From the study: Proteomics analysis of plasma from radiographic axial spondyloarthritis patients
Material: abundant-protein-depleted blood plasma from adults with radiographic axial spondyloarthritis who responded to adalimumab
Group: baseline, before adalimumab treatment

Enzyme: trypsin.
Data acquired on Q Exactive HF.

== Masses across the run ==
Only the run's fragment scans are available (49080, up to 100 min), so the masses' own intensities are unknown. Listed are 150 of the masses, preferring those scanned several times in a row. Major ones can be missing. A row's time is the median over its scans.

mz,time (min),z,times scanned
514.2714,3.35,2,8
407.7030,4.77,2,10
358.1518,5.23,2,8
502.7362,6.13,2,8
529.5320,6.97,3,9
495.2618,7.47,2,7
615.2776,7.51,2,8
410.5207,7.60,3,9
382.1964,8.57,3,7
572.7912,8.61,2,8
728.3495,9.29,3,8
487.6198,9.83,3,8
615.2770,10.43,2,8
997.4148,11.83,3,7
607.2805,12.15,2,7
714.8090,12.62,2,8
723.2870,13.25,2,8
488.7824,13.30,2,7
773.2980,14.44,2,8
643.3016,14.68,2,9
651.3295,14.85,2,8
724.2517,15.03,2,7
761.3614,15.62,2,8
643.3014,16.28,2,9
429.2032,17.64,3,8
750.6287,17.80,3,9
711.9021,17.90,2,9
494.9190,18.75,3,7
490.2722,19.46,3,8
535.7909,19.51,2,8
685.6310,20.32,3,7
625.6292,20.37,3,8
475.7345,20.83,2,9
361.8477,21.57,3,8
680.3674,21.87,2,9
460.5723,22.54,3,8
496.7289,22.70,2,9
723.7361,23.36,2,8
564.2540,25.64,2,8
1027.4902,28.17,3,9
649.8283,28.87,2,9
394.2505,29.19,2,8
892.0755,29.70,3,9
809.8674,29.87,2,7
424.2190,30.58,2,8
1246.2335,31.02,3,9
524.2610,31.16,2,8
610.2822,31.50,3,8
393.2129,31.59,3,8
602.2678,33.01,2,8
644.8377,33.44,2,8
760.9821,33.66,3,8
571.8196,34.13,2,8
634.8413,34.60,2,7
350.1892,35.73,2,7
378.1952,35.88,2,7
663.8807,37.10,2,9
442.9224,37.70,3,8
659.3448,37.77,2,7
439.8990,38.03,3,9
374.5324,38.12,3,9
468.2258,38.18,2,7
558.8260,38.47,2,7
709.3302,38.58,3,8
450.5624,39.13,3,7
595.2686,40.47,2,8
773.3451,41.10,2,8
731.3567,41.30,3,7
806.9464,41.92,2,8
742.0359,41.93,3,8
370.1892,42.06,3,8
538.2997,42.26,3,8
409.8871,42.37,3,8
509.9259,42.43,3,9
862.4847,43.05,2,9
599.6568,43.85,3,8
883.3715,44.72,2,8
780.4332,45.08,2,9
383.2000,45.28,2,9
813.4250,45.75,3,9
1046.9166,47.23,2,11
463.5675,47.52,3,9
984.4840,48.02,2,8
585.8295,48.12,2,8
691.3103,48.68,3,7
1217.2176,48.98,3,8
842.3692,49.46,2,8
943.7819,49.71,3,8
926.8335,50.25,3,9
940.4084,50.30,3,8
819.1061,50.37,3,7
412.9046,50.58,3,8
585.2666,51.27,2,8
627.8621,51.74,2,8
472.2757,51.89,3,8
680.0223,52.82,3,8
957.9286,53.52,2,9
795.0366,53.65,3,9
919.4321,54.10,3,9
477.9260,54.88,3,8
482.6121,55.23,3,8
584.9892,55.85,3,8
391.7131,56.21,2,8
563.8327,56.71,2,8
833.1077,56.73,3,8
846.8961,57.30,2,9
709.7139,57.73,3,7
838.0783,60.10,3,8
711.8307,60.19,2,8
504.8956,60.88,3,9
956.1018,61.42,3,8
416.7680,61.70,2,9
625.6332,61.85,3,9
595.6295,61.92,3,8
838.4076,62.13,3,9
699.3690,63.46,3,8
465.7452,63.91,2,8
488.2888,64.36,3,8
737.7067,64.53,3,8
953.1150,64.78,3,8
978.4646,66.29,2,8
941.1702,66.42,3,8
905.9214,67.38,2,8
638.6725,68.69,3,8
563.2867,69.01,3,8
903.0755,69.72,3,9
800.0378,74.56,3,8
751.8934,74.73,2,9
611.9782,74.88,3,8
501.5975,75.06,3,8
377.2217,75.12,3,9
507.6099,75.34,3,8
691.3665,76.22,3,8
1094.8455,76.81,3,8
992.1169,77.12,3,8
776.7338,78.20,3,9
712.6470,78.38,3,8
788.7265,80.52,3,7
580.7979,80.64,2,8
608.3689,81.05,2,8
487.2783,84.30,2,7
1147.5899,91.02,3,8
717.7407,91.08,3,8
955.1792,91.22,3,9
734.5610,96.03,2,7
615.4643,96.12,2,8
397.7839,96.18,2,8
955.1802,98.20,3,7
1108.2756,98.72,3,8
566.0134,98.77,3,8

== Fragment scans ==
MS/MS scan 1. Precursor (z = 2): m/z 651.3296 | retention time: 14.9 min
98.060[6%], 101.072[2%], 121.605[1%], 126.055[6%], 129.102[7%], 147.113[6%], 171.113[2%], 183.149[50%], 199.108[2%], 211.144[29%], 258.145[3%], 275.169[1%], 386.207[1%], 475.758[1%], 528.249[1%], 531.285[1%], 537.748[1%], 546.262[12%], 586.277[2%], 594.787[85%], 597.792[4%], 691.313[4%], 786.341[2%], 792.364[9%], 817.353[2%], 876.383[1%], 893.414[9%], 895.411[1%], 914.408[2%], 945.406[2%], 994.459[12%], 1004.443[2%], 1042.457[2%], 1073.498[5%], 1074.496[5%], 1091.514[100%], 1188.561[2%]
Explained peaks:
1091.514 → y9
594.787 → y10 2+
183.149 → a2
211.144 → b2
994.459 → y8
546.262 → y9 2+
792.364 → y6
893.414 → y7
129.102 → y1-H2O
147.113 → y1
1074.496 → y9-NH3
1073.498 → y9-H2O
691.313 → y5
258.145 → y2-NH3
586.277 → y10-NH3 2+
171.113 → int(PT-CO)
1188.561 → y10
199.108 → int(PT)
101.072 → Q immonium
537.748 → y9-NH3 2+
386.207 → y3-NH3
531.285 → y4
275.169 → y2
876.383 → y7-NH3
Proposed peptides:
* LPPTTTC[+57.0215]QQQK - 99%
Source protein: Complement factor B (CFB, P00751)

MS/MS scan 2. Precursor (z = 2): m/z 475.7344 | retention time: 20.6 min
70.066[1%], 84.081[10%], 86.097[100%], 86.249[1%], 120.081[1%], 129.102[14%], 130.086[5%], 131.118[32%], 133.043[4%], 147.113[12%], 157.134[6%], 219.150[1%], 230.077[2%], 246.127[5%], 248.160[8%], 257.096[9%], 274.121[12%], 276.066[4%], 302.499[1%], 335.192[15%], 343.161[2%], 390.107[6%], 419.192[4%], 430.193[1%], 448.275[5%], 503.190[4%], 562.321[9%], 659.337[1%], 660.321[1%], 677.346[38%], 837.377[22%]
Explained peaks:
86.097 → L/I immonium
677.346 → y6
837.377 → y7
335.192 → y3
129.102 → y1-H2O
147.113 → y1
274.121 → b2
84.081 → K-NH3 immonium
562.321 → y5
248.160 → y2
390.107 → int(C[+57.0215]DN)
246.127 → a2
448.275 → y4
130.086 → y1-NH3
133.043 → C(cam) immonium
503.190 → b4
419.192 → y7 2+
276.066 → int(C[+57.0215]D)
230.077 → int(DN)
343.161 → int(DNL)
659.337 → y6-H2O
660.321 → y6-NH3
430.193 → int(DNLS)
Proposed peptides:
* LC[+57.0215]DNLSTK - 99%
Source protein: Vitamin D-binding protein (GC, P02774)

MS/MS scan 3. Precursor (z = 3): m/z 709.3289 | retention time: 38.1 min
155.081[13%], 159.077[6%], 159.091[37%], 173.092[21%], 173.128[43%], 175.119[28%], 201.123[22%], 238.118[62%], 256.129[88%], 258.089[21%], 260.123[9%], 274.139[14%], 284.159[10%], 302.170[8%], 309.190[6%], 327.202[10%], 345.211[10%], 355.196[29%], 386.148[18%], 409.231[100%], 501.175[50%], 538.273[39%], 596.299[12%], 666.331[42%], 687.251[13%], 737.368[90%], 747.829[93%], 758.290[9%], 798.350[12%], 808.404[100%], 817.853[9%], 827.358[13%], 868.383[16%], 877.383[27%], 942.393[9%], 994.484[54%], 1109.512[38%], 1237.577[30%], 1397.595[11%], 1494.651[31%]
Explained peaks:
808.404 → y7
409.231 → y3
747.829 → y12 2+
737.368 → y6
256.129 → b3-H2O
994.484 → y8
501.175 → int(PC[+57.0215]QD)
173.128 → int(TV-CO)
666.331 → y5
538.273 → y4
1109.512 → y9
159.091 → W immonium
1494.651 → y12
1237.577 → y10
355.196 → b4-H2O
175.119 → y1
877.383 → y15 2+
201.123 → int(TV)
258.089 → int(PC[+57.0215])
173.092 → b2
386.148 → int(PC[+57.0215]Q)
868.383 → y15-H2O 2+
274.139 → b3
155.081 → b2-H2O
687.251 → int(PC[+57.0215]QDW)
798.350 → y13 2+
1397.595 → y11
284.159 → int(TTV-H2O)
260.123 → int(TGT)
758.290 → int(PC[+57.0215]QDWA)
817.853 → y14-H2O 2+
302.170 → int(TTV)
159.077 → int(TG)
Proposed peptides:
* ATTVTGTPC[+57.0215]QDWAAQEPHR - 99%
Source protein: Plasminogen (PLG, P00747)

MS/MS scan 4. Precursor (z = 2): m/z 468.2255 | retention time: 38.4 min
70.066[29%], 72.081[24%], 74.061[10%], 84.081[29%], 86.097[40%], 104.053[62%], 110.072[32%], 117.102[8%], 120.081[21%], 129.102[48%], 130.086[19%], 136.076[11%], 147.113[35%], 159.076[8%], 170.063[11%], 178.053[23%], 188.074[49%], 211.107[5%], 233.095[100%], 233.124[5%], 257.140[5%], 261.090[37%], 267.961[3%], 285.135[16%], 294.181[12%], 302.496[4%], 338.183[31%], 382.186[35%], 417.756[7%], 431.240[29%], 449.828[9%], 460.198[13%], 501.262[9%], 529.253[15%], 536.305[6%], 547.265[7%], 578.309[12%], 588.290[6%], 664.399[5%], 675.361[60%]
Explained peaks:
233.095 → a2
104.053 → M immonium
675.361 → y5
129.102 → y1-H2O
261.090 → b2
147.113 → y1
382.186 → int(PFH)
110.072 → H immonium
338.183 → y5 2+
84.081 → K-NH3 immonium
431.240 → y3
70.066 → P immonium
120.081 → F immonium
130.086 → y1-NH3
285.135 → int(FH)
529.253 → int(PFHF)
578.309 → y4
294.181 → y2
257.140 → int(FH-CO)
Proposed peptides:
* MEPFHFK - 99%
Source protein: Plasma protease C1 inhibitor (SERPING1, P05155)

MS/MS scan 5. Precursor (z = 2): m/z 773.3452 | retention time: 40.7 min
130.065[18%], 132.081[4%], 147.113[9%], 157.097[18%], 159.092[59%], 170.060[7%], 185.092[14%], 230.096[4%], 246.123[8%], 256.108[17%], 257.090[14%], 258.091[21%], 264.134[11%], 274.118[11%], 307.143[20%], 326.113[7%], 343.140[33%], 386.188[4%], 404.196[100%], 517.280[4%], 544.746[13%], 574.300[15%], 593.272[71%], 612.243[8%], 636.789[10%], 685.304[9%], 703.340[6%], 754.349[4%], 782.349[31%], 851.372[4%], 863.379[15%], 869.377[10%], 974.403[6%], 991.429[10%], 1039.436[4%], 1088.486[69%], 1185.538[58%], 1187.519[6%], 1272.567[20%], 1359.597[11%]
Explained peaks:
404.196 → y3
593.272 → y10 2+
1088.486 → y9
159.092 → W immonium
1185.538 → y10
343.140 → b3-H2O
258.091 → int(PC[+57.0215])
307.143 → y2
1272.567 → y11
157.097 → int(SP-CO)
256.108 → b2-H2O
863.379 → y7
574.300 → y5
185.092 → int(SP)
544.746 → y9 2+
1359.597 → y12
274.118 → b2
991.429 → y8
636.789 → y11 2+
147.113 → y1
612.243 → int(PPQC[+57.0215]E)
246.123 → a2
703.340 → y6
974.403 → y8-NH3
230.096 → int(PC[+57.0215]-CO)
386.188 → y3-H2O
517.280 → y4
Proposed peptides:
* WSSPPQC[+57.0215]EGLPC[+57.0215]K - 99%
Source protein: Complement factor H (CFH, P08603)

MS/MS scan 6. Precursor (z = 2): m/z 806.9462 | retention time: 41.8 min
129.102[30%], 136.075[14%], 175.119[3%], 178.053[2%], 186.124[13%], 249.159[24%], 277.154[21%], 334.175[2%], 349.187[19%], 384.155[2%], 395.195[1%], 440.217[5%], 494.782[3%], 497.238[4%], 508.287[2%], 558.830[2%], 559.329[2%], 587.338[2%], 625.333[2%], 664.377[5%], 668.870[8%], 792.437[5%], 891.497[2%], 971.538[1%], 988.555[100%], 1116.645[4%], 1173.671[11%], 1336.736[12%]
Explained peaks:
988.555 → y9
249.159 → a2
277.154 → b2
349.187 → int(YGK)
136.075 → Y immonium
186.124 → int(GK)
1336.736 → y12
1173.671 → y11
668.870 → y12 2+
664.377 → y6
792.437 → y7
440.217 → b3
497.238 → b4
1116.645 → y10
175.119 → y1
494.782 → y9 2+
891.497 → y8
508.287 → y4
625.333 → b5
559.329 → y10 2+ iso1
587.338 → y11 2+
334.175 → int(IYG)
558.830 → y10 2+
Proposed peptides:
* YIYGKPVQGVAYVR - 99%
Source protein: Complement C4-A (C4A, P0C0L4) (or a close relative)

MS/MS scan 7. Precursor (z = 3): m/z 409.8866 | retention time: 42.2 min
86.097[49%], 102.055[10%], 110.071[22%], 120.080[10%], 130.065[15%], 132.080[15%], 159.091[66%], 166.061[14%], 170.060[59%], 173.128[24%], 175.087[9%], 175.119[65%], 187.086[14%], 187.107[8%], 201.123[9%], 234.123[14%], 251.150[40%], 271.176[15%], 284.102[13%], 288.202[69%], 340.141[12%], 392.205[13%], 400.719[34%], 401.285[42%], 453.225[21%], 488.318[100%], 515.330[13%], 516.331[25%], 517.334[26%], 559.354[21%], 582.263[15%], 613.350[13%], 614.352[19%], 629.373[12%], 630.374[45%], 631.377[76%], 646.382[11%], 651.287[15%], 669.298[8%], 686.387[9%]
Explained peaks:
488.318 → y4
288.202 → y2
159.091 → W immonium
175.119 → y1
86.097 → L/I immonium
401.285 → y3
251.150 → b2
173.128 → int(SL-CO)
110.071 → H immonium
559.354 → y5
453.225 → b3
651.287 → b5-H2O
582.263 → b4
271.176 → y2-NH3
340.141 → int(HW[+15.9949])
646.382 → y6
102.055 → E immonium
201.123 → int(SL)
669.298 → b5
Proposed peptides:
* IHW[+15.9949]ESASLLR - 90%
Source protein: Complement C3 (C3, P01024)

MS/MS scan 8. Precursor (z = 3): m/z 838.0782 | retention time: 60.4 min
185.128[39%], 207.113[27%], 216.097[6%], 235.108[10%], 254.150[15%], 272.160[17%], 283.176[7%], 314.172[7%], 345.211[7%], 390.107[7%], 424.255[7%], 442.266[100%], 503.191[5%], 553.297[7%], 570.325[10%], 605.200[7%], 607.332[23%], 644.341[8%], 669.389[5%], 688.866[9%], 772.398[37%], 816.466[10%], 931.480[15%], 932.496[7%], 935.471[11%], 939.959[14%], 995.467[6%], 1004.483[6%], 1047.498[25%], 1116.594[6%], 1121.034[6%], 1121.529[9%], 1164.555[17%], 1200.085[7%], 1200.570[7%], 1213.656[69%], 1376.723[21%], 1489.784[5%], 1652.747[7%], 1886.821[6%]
Explained peaks:
442.266 → y4
1213.656 → y11
185.128 → b2
207.113 → int(SF-CO)
1047.498 → y18 2+
607.332 → y11 2+
1376.723 → y12
272.160 → b3
1164.555 → y20 2+
931.480 → y8
254.150 → b3-H2O
939.959 → y16 2+
570.325 → y5
235.108 → int(SF)
816.466 → y7
688.866 → y12 2+
1121.529 → y19 2+ iso1
644.341 → int(PGKDFV)
553.297 → y5-NH3
345.211 → y3
283.176 → int(PGK)
424.255 → y4-H2O
390.107 → int(NC[+57.0215]D)
1200.085 → y21 2+
1116.594 → y10
216.097 → int(SQ)
1121.034 → y19 2+
995.467 → y17-NH3 2+
669.389 → y6
503.191 → int(NC[+57.0215]DI)
1489.784 → y13
Proposed peptides:
* IASFSQNC[+57.0215]DIYPGKDFVQPPTK - 99%
Source protein: Kininogen-1 (KNG1, P01042)

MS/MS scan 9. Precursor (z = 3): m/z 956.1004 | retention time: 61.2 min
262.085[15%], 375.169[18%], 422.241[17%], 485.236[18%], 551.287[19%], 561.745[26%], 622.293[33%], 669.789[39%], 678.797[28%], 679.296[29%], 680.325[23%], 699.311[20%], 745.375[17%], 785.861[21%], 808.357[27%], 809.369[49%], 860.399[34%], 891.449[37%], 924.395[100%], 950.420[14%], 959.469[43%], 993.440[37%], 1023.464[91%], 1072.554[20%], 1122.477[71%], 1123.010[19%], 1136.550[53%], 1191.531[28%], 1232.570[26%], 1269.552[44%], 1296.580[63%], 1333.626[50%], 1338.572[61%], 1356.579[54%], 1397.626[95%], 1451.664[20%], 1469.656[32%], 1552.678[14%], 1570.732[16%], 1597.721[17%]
Explained peaks:
924.395 → y7
1397.626 → y11
1023.464 → y8
1122.477 → b11
1296.580 → y10
1338.572 → b13-H2O
1356.579 → b13
1136.550 → y9
1333.626 → y11-CH4SO
809.369 → y6
1269.552 → b12
959.469 → y8-CH4SO
669.789 → b13-H2O 2+
993.440 → b10
860.399 → y7-CH4SO
622.293 → b6
1469.656 → b14
679.296 → b13 2+ iso1
1191.531 → y20 2+
678.797 → b13 2+
808.357 → b8
561.745 → b11 2+
680.325 → y5
785.861 → b15 2+
1451.664 → b14-H2O
1072.554 → y9-CH4SO
699.311 → y11 2+
1123.010 → y19 2+
551.287 → y4
375.169 → int(ITC[+57.0215])
485.236 → b5
745.375 → y6-CH4SO
422.241 → y3
1597.721 → y13
1570.732 → b15
262.085 → int(TC[+57.0215])
950.420 → parent-NH3 3+
Proposed peptides:
* ADVQAHGEGQEFSITC[+57.0215]LVDEEEM[+15.9949]KK - 99%
Source protein: Inter-alpha-trypsin inhibitor heavy chain H1 (ITIH1, P19827)

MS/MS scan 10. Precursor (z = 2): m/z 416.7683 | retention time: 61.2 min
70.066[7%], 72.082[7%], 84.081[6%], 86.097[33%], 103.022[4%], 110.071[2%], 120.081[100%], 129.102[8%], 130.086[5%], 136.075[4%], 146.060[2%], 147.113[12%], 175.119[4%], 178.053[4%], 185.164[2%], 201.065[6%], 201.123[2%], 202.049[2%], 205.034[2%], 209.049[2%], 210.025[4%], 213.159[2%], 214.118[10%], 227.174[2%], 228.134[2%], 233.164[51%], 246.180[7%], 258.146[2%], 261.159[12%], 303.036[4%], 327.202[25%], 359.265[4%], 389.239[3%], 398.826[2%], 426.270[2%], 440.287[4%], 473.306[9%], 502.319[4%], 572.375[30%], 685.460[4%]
Explained peaks:
120.081 → F immonium
233.164 → a2
86.097 → L/I immonium
572.375 → y5
327.202 → int(LVN)
147.113 → y1
261.159 → b2
214.118 → int(VN)
473.306 → y4
129.102 → y1-H2O
72.082 → V immonium
246.180 → y2
84.081 → K-NH3 immonium
130.086 → y1-NH3
685.460 → y6
359.265 → y3
440.287 → int(LVNL)
213.159 → int(LV)
228.134 → int(NL)
185.164 → int(LV-CO)
426.270 → int(VNLV)
Proposed peptides:
* FLVNLVK - 99%
Source protein: Afamin (AFM, P43652)

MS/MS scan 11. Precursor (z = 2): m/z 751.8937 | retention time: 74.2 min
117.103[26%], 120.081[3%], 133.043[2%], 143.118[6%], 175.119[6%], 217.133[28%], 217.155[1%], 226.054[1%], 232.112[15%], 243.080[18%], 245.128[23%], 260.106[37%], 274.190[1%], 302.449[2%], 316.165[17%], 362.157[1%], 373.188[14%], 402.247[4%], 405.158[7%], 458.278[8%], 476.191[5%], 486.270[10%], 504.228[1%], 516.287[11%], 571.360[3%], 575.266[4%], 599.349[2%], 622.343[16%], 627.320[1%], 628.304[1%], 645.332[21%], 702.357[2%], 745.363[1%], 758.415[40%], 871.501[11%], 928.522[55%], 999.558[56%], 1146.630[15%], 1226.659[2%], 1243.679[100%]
Explained peaks:
1243.679 → y12
999.558 → y10
928.522 → y9
758.415 → y7
260.106 → b2
217.133 → int(PF-CO)
245.128 → int(PF)
645.332 → y6
316.165 → int(PFA)
622.343 → y12 2+
232.112 → a2
1146.630 → y11
373.188 → int(PFAG)
516.287 → y5
871.501 → y8
486.270 → int(PFAGI)
405.158 → int(C[+57.0215]PF)
175.119 → y1
402.247 → y4
575.266 → b5
120.081 → F immonium
1226.659 → y12-NH3
702.357 → y13 2+
133.043 → C(cam) immonium
627.320 → y6-H2O
745.363 → b7
628.304 → y6-NH3
274.190 → y2
504.228 → b4
Proposed peptides:
* VC[+57.0215]PFAGILENGAVR - 99%
Source protein: Beta-2-glycoprotein 1 (APOH, P02749)

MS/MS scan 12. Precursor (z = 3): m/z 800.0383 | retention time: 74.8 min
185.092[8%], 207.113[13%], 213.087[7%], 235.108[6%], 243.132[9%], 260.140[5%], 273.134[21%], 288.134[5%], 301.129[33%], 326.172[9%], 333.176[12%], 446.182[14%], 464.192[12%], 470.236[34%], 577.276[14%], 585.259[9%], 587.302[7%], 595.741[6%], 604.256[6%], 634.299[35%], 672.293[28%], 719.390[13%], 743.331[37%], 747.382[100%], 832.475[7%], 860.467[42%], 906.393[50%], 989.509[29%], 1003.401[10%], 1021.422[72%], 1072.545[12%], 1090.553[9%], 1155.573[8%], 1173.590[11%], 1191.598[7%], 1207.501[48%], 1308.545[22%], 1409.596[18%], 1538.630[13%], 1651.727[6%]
Explained peaks:
747.382 → b6
1021.422 → y9
906.393 → y8
1207.501 → y10
860.467 → b7
743.331 → y7
634.299 → b5
470.236 → y4
301.129 → b2
989.509 → b8
672.293 → y6
1308.545 → y11
273.134 → a2
1409.596 → y12
577.276 → b4
446.182 → b3-H2O
207.113 → int(YA-CO)
1538.630 → y13
719.390 → a6
1072.545 → b9-H2O
464.192 → b3
333.176 → y3
1173.590 → b10-H2O
1003.401 → y9-H2O
243.132 → int(IE)
1090.553 → b9
585.259 → y5
1191.598 → b10
587.302 → b10-H2O 2+
832.475 → a7
1651.727 → y14
595.741 → y10-NH3 2+
604.256 → y10 2+
235.108 → int(YA)
288.134 → int(TW)
260.140 → int(TW-CO)
Proposed peptides:
* HYYIGIIETTWDYASDHGEK - 99%
Source protein: Ceruloplasmin (CP, P00450)

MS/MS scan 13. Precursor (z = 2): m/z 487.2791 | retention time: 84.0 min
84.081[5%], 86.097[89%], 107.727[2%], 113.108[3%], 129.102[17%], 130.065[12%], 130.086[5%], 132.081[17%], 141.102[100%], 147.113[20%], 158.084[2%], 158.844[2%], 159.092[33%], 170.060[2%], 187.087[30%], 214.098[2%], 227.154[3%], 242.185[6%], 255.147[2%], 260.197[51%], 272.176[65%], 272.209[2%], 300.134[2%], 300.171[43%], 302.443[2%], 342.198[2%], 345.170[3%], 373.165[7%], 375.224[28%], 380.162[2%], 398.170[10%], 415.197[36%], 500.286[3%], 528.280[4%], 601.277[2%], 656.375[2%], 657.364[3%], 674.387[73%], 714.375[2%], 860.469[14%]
Explained peaks:
86.097 → L/I immonium
674.387 → y5
272.176 → a2
260.197 → y2
300.171 → b2
415.197 → int(WLD)
159.092 → W immonium
375.224 → y3
147.113 → y1
129.102 → y1-H2O
860.469 → y6
373.165 → int(WW)
242.185 → y2-H2O
130.086 → y1-NH3
84.081 → K-NH3 immonium
528.280 → int(WLDL)
657.364 → y5-NH3
345.170 → int(WW-CO)
601.277 → int(WWLD)
656.375 → y5-H2O
Proposed peptides:
* LWWLDLK - 99%
Source protein: Hemopexin (HPX, P02790)

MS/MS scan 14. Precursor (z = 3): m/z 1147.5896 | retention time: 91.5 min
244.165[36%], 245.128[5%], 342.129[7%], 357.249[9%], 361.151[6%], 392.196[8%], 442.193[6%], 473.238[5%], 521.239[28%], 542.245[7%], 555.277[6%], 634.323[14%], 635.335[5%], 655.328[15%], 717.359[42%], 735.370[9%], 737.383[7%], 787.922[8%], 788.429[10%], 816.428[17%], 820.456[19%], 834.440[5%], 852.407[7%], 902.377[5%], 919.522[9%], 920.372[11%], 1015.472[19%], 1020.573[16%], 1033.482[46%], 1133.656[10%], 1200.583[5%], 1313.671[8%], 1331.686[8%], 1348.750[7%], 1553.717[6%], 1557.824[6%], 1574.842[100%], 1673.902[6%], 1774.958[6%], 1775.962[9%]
Explained peaks:
1574.842 → y14
1033.482 → b9
244.165 → y2
521.239 → int(PFFE)
820.456 → y7
1015.472 → b9-H2O
1020.573 → y9
655.328 → int(PEDSLI)
634.323 → int(PFFEI)
1133.656 → y10
788.429 → y14 2+ iso1
735.370 → int(PFFEIT)
1775.962 → y16 iso1
919.522 → y8
357.249 → y3
787.922 → y14 2+
392.196 → int(PFF)
1348.750 → y12
342.129 → int(PED)
542.245 → int(PEDSL)
555.277 → int(PESQL)
1774.958 → y16
1673.902 → y15
1553.717 → b13
442.193 → int(SQPE)
1557.824 → y14-NH3
361.151 → b3-H2O
245.128 → int(PF)
Proposed peptides:
* YSQPEDSLIPFFEITVPESQLTVSQFTLPK - 90%
Source protein: Apolipoprotein B-100 (APOB, P04114)

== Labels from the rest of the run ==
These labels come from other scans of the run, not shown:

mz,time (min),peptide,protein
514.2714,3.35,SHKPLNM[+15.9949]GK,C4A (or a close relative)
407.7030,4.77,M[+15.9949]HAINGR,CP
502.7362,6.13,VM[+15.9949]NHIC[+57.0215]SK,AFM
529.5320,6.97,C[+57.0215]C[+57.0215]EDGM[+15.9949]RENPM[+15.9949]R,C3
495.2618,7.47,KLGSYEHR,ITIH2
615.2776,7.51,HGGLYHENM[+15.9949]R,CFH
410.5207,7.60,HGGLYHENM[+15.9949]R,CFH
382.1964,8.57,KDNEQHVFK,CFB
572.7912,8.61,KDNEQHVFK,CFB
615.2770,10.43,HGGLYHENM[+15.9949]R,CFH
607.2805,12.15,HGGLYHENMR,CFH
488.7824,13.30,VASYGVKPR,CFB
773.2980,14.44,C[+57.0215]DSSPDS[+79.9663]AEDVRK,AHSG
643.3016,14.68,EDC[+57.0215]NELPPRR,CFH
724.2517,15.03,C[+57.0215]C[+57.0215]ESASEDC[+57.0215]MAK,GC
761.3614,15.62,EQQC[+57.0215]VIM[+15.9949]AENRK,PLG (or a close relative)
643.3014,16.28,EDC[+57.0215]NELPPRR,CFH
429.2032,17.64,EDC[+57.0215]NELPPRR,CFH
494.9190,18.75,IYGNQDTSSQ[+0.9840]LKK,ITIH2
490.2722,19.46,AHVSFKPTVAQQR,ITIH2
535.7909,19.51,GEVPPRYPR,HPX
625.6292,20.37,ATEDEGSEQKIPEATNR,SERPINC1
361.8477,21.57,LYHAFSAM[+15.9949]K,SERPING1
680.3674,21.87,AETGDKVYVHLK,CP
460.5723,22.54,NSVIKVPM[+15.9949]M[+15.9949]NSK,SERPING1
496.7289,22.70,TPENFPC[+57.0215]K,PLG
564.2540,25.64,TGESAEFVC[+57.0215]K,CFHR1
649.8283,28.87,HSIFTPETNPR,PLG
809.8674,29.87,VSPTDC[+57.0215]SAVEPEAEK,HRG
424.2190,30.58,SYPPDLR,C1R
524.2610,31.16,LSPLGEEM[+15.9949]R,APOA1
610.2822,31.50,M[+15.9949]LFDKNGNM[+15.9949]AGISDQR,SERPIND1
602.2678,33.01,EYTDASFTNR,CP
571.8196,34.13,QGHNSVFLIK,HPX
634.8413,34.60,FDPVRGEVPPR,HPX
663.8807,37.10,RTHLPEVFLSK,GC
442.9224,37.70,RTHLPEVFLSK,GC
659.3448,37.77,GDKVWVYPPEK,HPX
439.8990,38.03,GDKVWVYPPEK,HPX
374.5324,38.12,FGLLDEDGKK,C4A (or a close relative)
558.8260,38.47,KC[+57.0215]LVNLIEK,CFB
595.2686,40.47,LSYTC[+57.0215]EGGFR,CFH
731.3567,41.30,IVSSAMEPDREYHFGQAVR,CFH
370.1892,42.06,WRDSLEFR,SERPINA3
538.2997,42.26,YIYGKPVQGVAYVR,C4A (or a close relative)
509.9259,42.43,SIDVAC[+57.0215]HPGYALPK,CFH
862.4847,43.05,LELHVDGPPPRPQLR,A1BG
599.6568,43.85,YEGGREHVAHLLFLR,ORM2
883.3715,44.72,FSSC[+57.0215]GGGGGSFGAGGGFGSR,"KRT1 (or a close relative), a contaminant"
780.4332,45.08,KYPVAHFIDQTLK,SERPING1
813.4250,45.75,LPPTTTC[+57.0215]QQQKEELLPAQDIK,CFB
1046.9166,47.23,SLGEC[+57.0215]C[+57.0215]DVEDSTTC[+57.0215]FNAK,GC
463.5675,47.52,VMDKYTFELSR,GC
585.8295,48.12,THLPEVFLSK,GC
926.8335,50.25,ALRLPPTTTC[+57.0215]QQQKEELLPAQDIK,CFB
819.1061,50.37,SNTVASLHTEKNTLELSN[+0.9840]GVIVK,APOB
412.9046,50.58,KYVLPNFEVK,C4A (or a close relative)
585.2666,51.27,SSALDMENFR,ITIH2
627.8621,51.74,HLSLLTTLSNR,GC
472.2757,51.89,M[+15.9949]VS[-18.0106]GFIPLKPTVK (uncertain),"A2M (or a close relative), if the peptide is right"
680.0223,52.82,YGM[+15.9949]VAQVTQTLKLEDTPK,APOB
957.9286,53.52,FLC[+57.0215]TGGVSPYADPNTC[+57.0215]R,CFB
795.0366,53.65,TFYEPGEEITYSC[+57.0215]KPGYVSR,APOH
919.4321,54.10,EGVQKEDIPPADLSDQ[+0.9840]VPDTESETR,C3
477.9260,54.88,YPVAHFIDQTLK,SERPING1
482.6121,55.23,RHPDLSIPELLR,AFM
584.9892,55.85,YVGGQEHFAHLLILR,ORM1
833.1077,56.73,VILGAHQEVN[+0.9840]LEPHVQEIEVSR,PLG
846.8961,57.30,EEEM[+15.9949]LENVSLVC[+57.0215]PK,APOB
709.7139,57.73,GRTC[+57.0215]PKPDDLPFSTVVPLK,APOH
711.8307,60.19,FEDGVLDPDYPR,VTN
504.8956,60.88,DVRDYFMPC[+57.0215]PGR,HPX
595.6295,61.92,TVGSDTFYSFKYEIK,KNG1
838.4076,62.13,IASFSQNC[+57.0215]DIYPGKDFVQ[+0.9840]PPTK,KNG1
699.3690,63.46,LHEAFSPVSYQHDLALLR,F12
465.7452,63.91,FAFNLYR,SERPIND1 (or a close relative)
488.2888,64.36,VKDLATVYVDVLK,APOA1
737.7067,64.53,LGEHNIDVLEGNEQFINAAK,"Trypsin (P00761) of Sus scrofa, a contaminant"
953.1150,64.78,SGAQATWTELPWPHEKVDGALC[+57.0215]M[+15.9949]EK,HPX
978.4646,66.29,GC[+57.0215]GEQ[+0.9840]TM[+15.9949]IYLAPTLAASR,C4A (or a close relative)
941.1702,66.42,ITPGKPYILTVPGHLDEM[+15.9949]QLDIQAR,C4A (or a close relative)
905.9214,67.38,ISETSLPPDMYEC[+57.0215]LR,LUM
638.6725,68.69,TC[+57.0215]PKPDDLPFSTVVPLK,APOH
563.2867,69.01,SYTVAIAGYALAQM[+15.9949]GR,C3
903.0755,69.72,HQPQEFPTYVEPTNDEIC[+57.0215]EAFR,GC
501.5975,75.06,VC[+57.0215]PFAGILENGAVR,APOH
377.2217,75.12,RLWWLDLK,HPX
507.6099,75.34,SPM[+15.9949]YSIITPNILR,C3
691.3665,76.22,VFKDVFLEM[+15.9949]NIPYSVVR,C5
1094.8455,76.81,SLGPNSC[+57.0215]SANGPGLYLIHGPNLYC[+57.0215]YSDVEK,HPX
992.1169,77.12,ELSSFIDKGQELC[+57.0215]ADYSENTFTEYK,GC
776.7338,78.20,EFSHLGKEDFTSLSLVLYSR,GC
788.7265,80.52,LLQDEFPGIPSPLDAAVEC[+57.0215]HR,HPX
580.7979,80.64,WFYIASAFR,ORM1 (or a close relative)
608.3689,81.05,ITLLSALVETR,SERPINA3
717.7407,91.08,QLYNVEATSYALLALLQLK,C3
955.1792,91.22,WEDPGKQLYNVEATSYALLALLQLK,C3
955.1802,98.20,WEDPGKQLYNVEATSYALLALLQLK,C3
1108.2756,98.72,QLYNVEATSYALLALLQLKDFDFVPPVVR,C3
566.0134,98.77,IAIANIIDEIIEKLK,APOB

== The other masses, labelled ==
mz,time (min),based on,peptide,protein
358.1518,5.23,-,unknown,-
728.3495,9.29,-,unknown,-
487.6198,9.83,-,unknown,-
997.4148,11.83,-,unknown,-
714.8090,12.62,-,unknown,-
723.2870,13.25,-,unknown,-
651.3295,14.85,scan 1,LPPTTTC[+57.0215]QQQK,CFB
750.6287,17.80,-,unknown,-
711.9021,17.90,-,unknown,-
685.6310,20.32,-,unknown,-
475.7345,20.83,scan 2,LC[+57.0215]DNLSTK,GC
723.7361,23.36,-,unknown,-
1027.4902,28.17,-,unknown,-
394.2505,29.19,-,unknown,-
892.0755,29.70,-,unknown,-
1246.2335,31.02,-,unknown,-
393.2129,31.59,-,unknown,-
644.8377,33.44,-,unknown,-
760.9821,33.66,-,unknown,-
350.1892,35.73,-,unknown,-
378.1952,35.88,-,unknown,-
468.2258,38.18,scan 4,MEPFHFK,SERPING1
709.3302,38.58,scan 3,ATTVTGTPC[+57.0215]QDWAAQEPHR,PLG
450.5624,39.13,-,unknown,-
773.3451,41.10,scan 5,WSSPPQC[+57.0215]EGLPC[+57.0215]K,CFH
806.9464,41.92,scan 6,YIYGKPVQGVAYVR,C4A (or a close relative)
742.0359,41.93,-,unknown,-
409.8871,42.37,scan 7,IHW[+15.9949]ESASLLR,C3
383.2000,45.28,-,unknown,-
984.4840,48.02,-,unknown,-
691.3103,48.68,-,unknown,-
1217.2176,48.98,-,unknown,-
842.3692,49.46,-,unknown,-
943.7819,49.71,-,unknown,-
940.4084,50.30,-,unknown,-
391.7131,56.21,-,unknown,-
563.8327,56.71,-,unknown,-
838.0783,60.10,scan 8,IASFSQNC[+57.0215]DIYPGKDFVQPPTK,KNG1
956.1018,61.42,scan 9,ADVQAHGEGQEFSITC[+57.0215]LVDEEEM[+15.9949]KK,ITIH1
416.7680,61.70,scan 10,FLVNLVK,AFM
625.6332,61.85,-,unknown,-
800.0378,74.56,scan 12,HYYIGIIETTWDYASDHGEK,CP
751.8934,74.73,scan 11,VC[+57.0215]PFAGILENGAVR,APOH
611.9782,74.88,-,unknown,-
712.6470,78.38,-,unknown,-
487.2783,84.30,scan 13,LWWLDLK,HPX
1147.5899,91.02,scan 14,YSQPEDSLIPFFEITVPESQLTVSQFTLPK,APOB
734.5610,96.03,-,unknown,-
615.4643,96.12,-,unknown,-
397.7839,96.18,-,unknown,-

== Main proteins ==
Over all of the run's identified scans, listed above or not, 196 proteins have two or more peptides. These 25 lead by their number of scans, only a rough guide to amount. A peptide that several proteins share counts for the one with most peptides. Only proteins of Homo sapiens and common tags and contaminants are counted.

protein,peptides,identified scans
"Apolipoprotein B-100 (APOB, P04114)",348,1378
"Complement C3 (C3, P01024)",213,1154
"Complement factor H (CFH, P08603)",108,1039
"Alpha-2-macroglobulin (A2M, P01023)",169,857
"Hemopexin (HPX, P02790)",55,848
"Complement C4-A (C4A, P0C0L4)",127,815
"Vitamin D-binding protein (GC, P02774)",66,643
"Ceruloplasmin (CP, P00450)",91,606
"Plasminogen (PLG, P00747)",87,602
"Inter-alpha-trypsin inhibitor heavy chain H2 (ITIH2, P19823)",49,397
"Complement factor B (CFB, P00751)",67,393
"Plasma protease C1 inhibitor (SERPING1, P05155)",31,382
"Beta-2-glycoprotein 1 (APOH, P02749)",35,294
"Inter-alpha-trypsin inhibitor heavy chain H1 (ITIH1, P19827)",43,289
"Apolipoprotein A-I (APOA1, P02647)",40,274
"Afamin (AFM, P43652)",60,264
"Antithrombin-III (SERPINC1, P01008)",39,261
"Inter-alpha-trypsin inhibitor heavy chain H4 (ITIH4, Q14624)",57,254
"Complement C5 (C5, P01031)",82,240
"Kininogen-1 (KNG1, P01042)",41,232
"Vitronectin (VTN, P04004)",26,230
"Alpha-1-antichymotrypsin (SERPINA3, P01011)",30,225
"Prothrombin (F2, P00734)",41,223
"Gelsolin (GSN, P06396)",42,178
"Histidine-rich glycoprotein (HRG, P04196)",35,149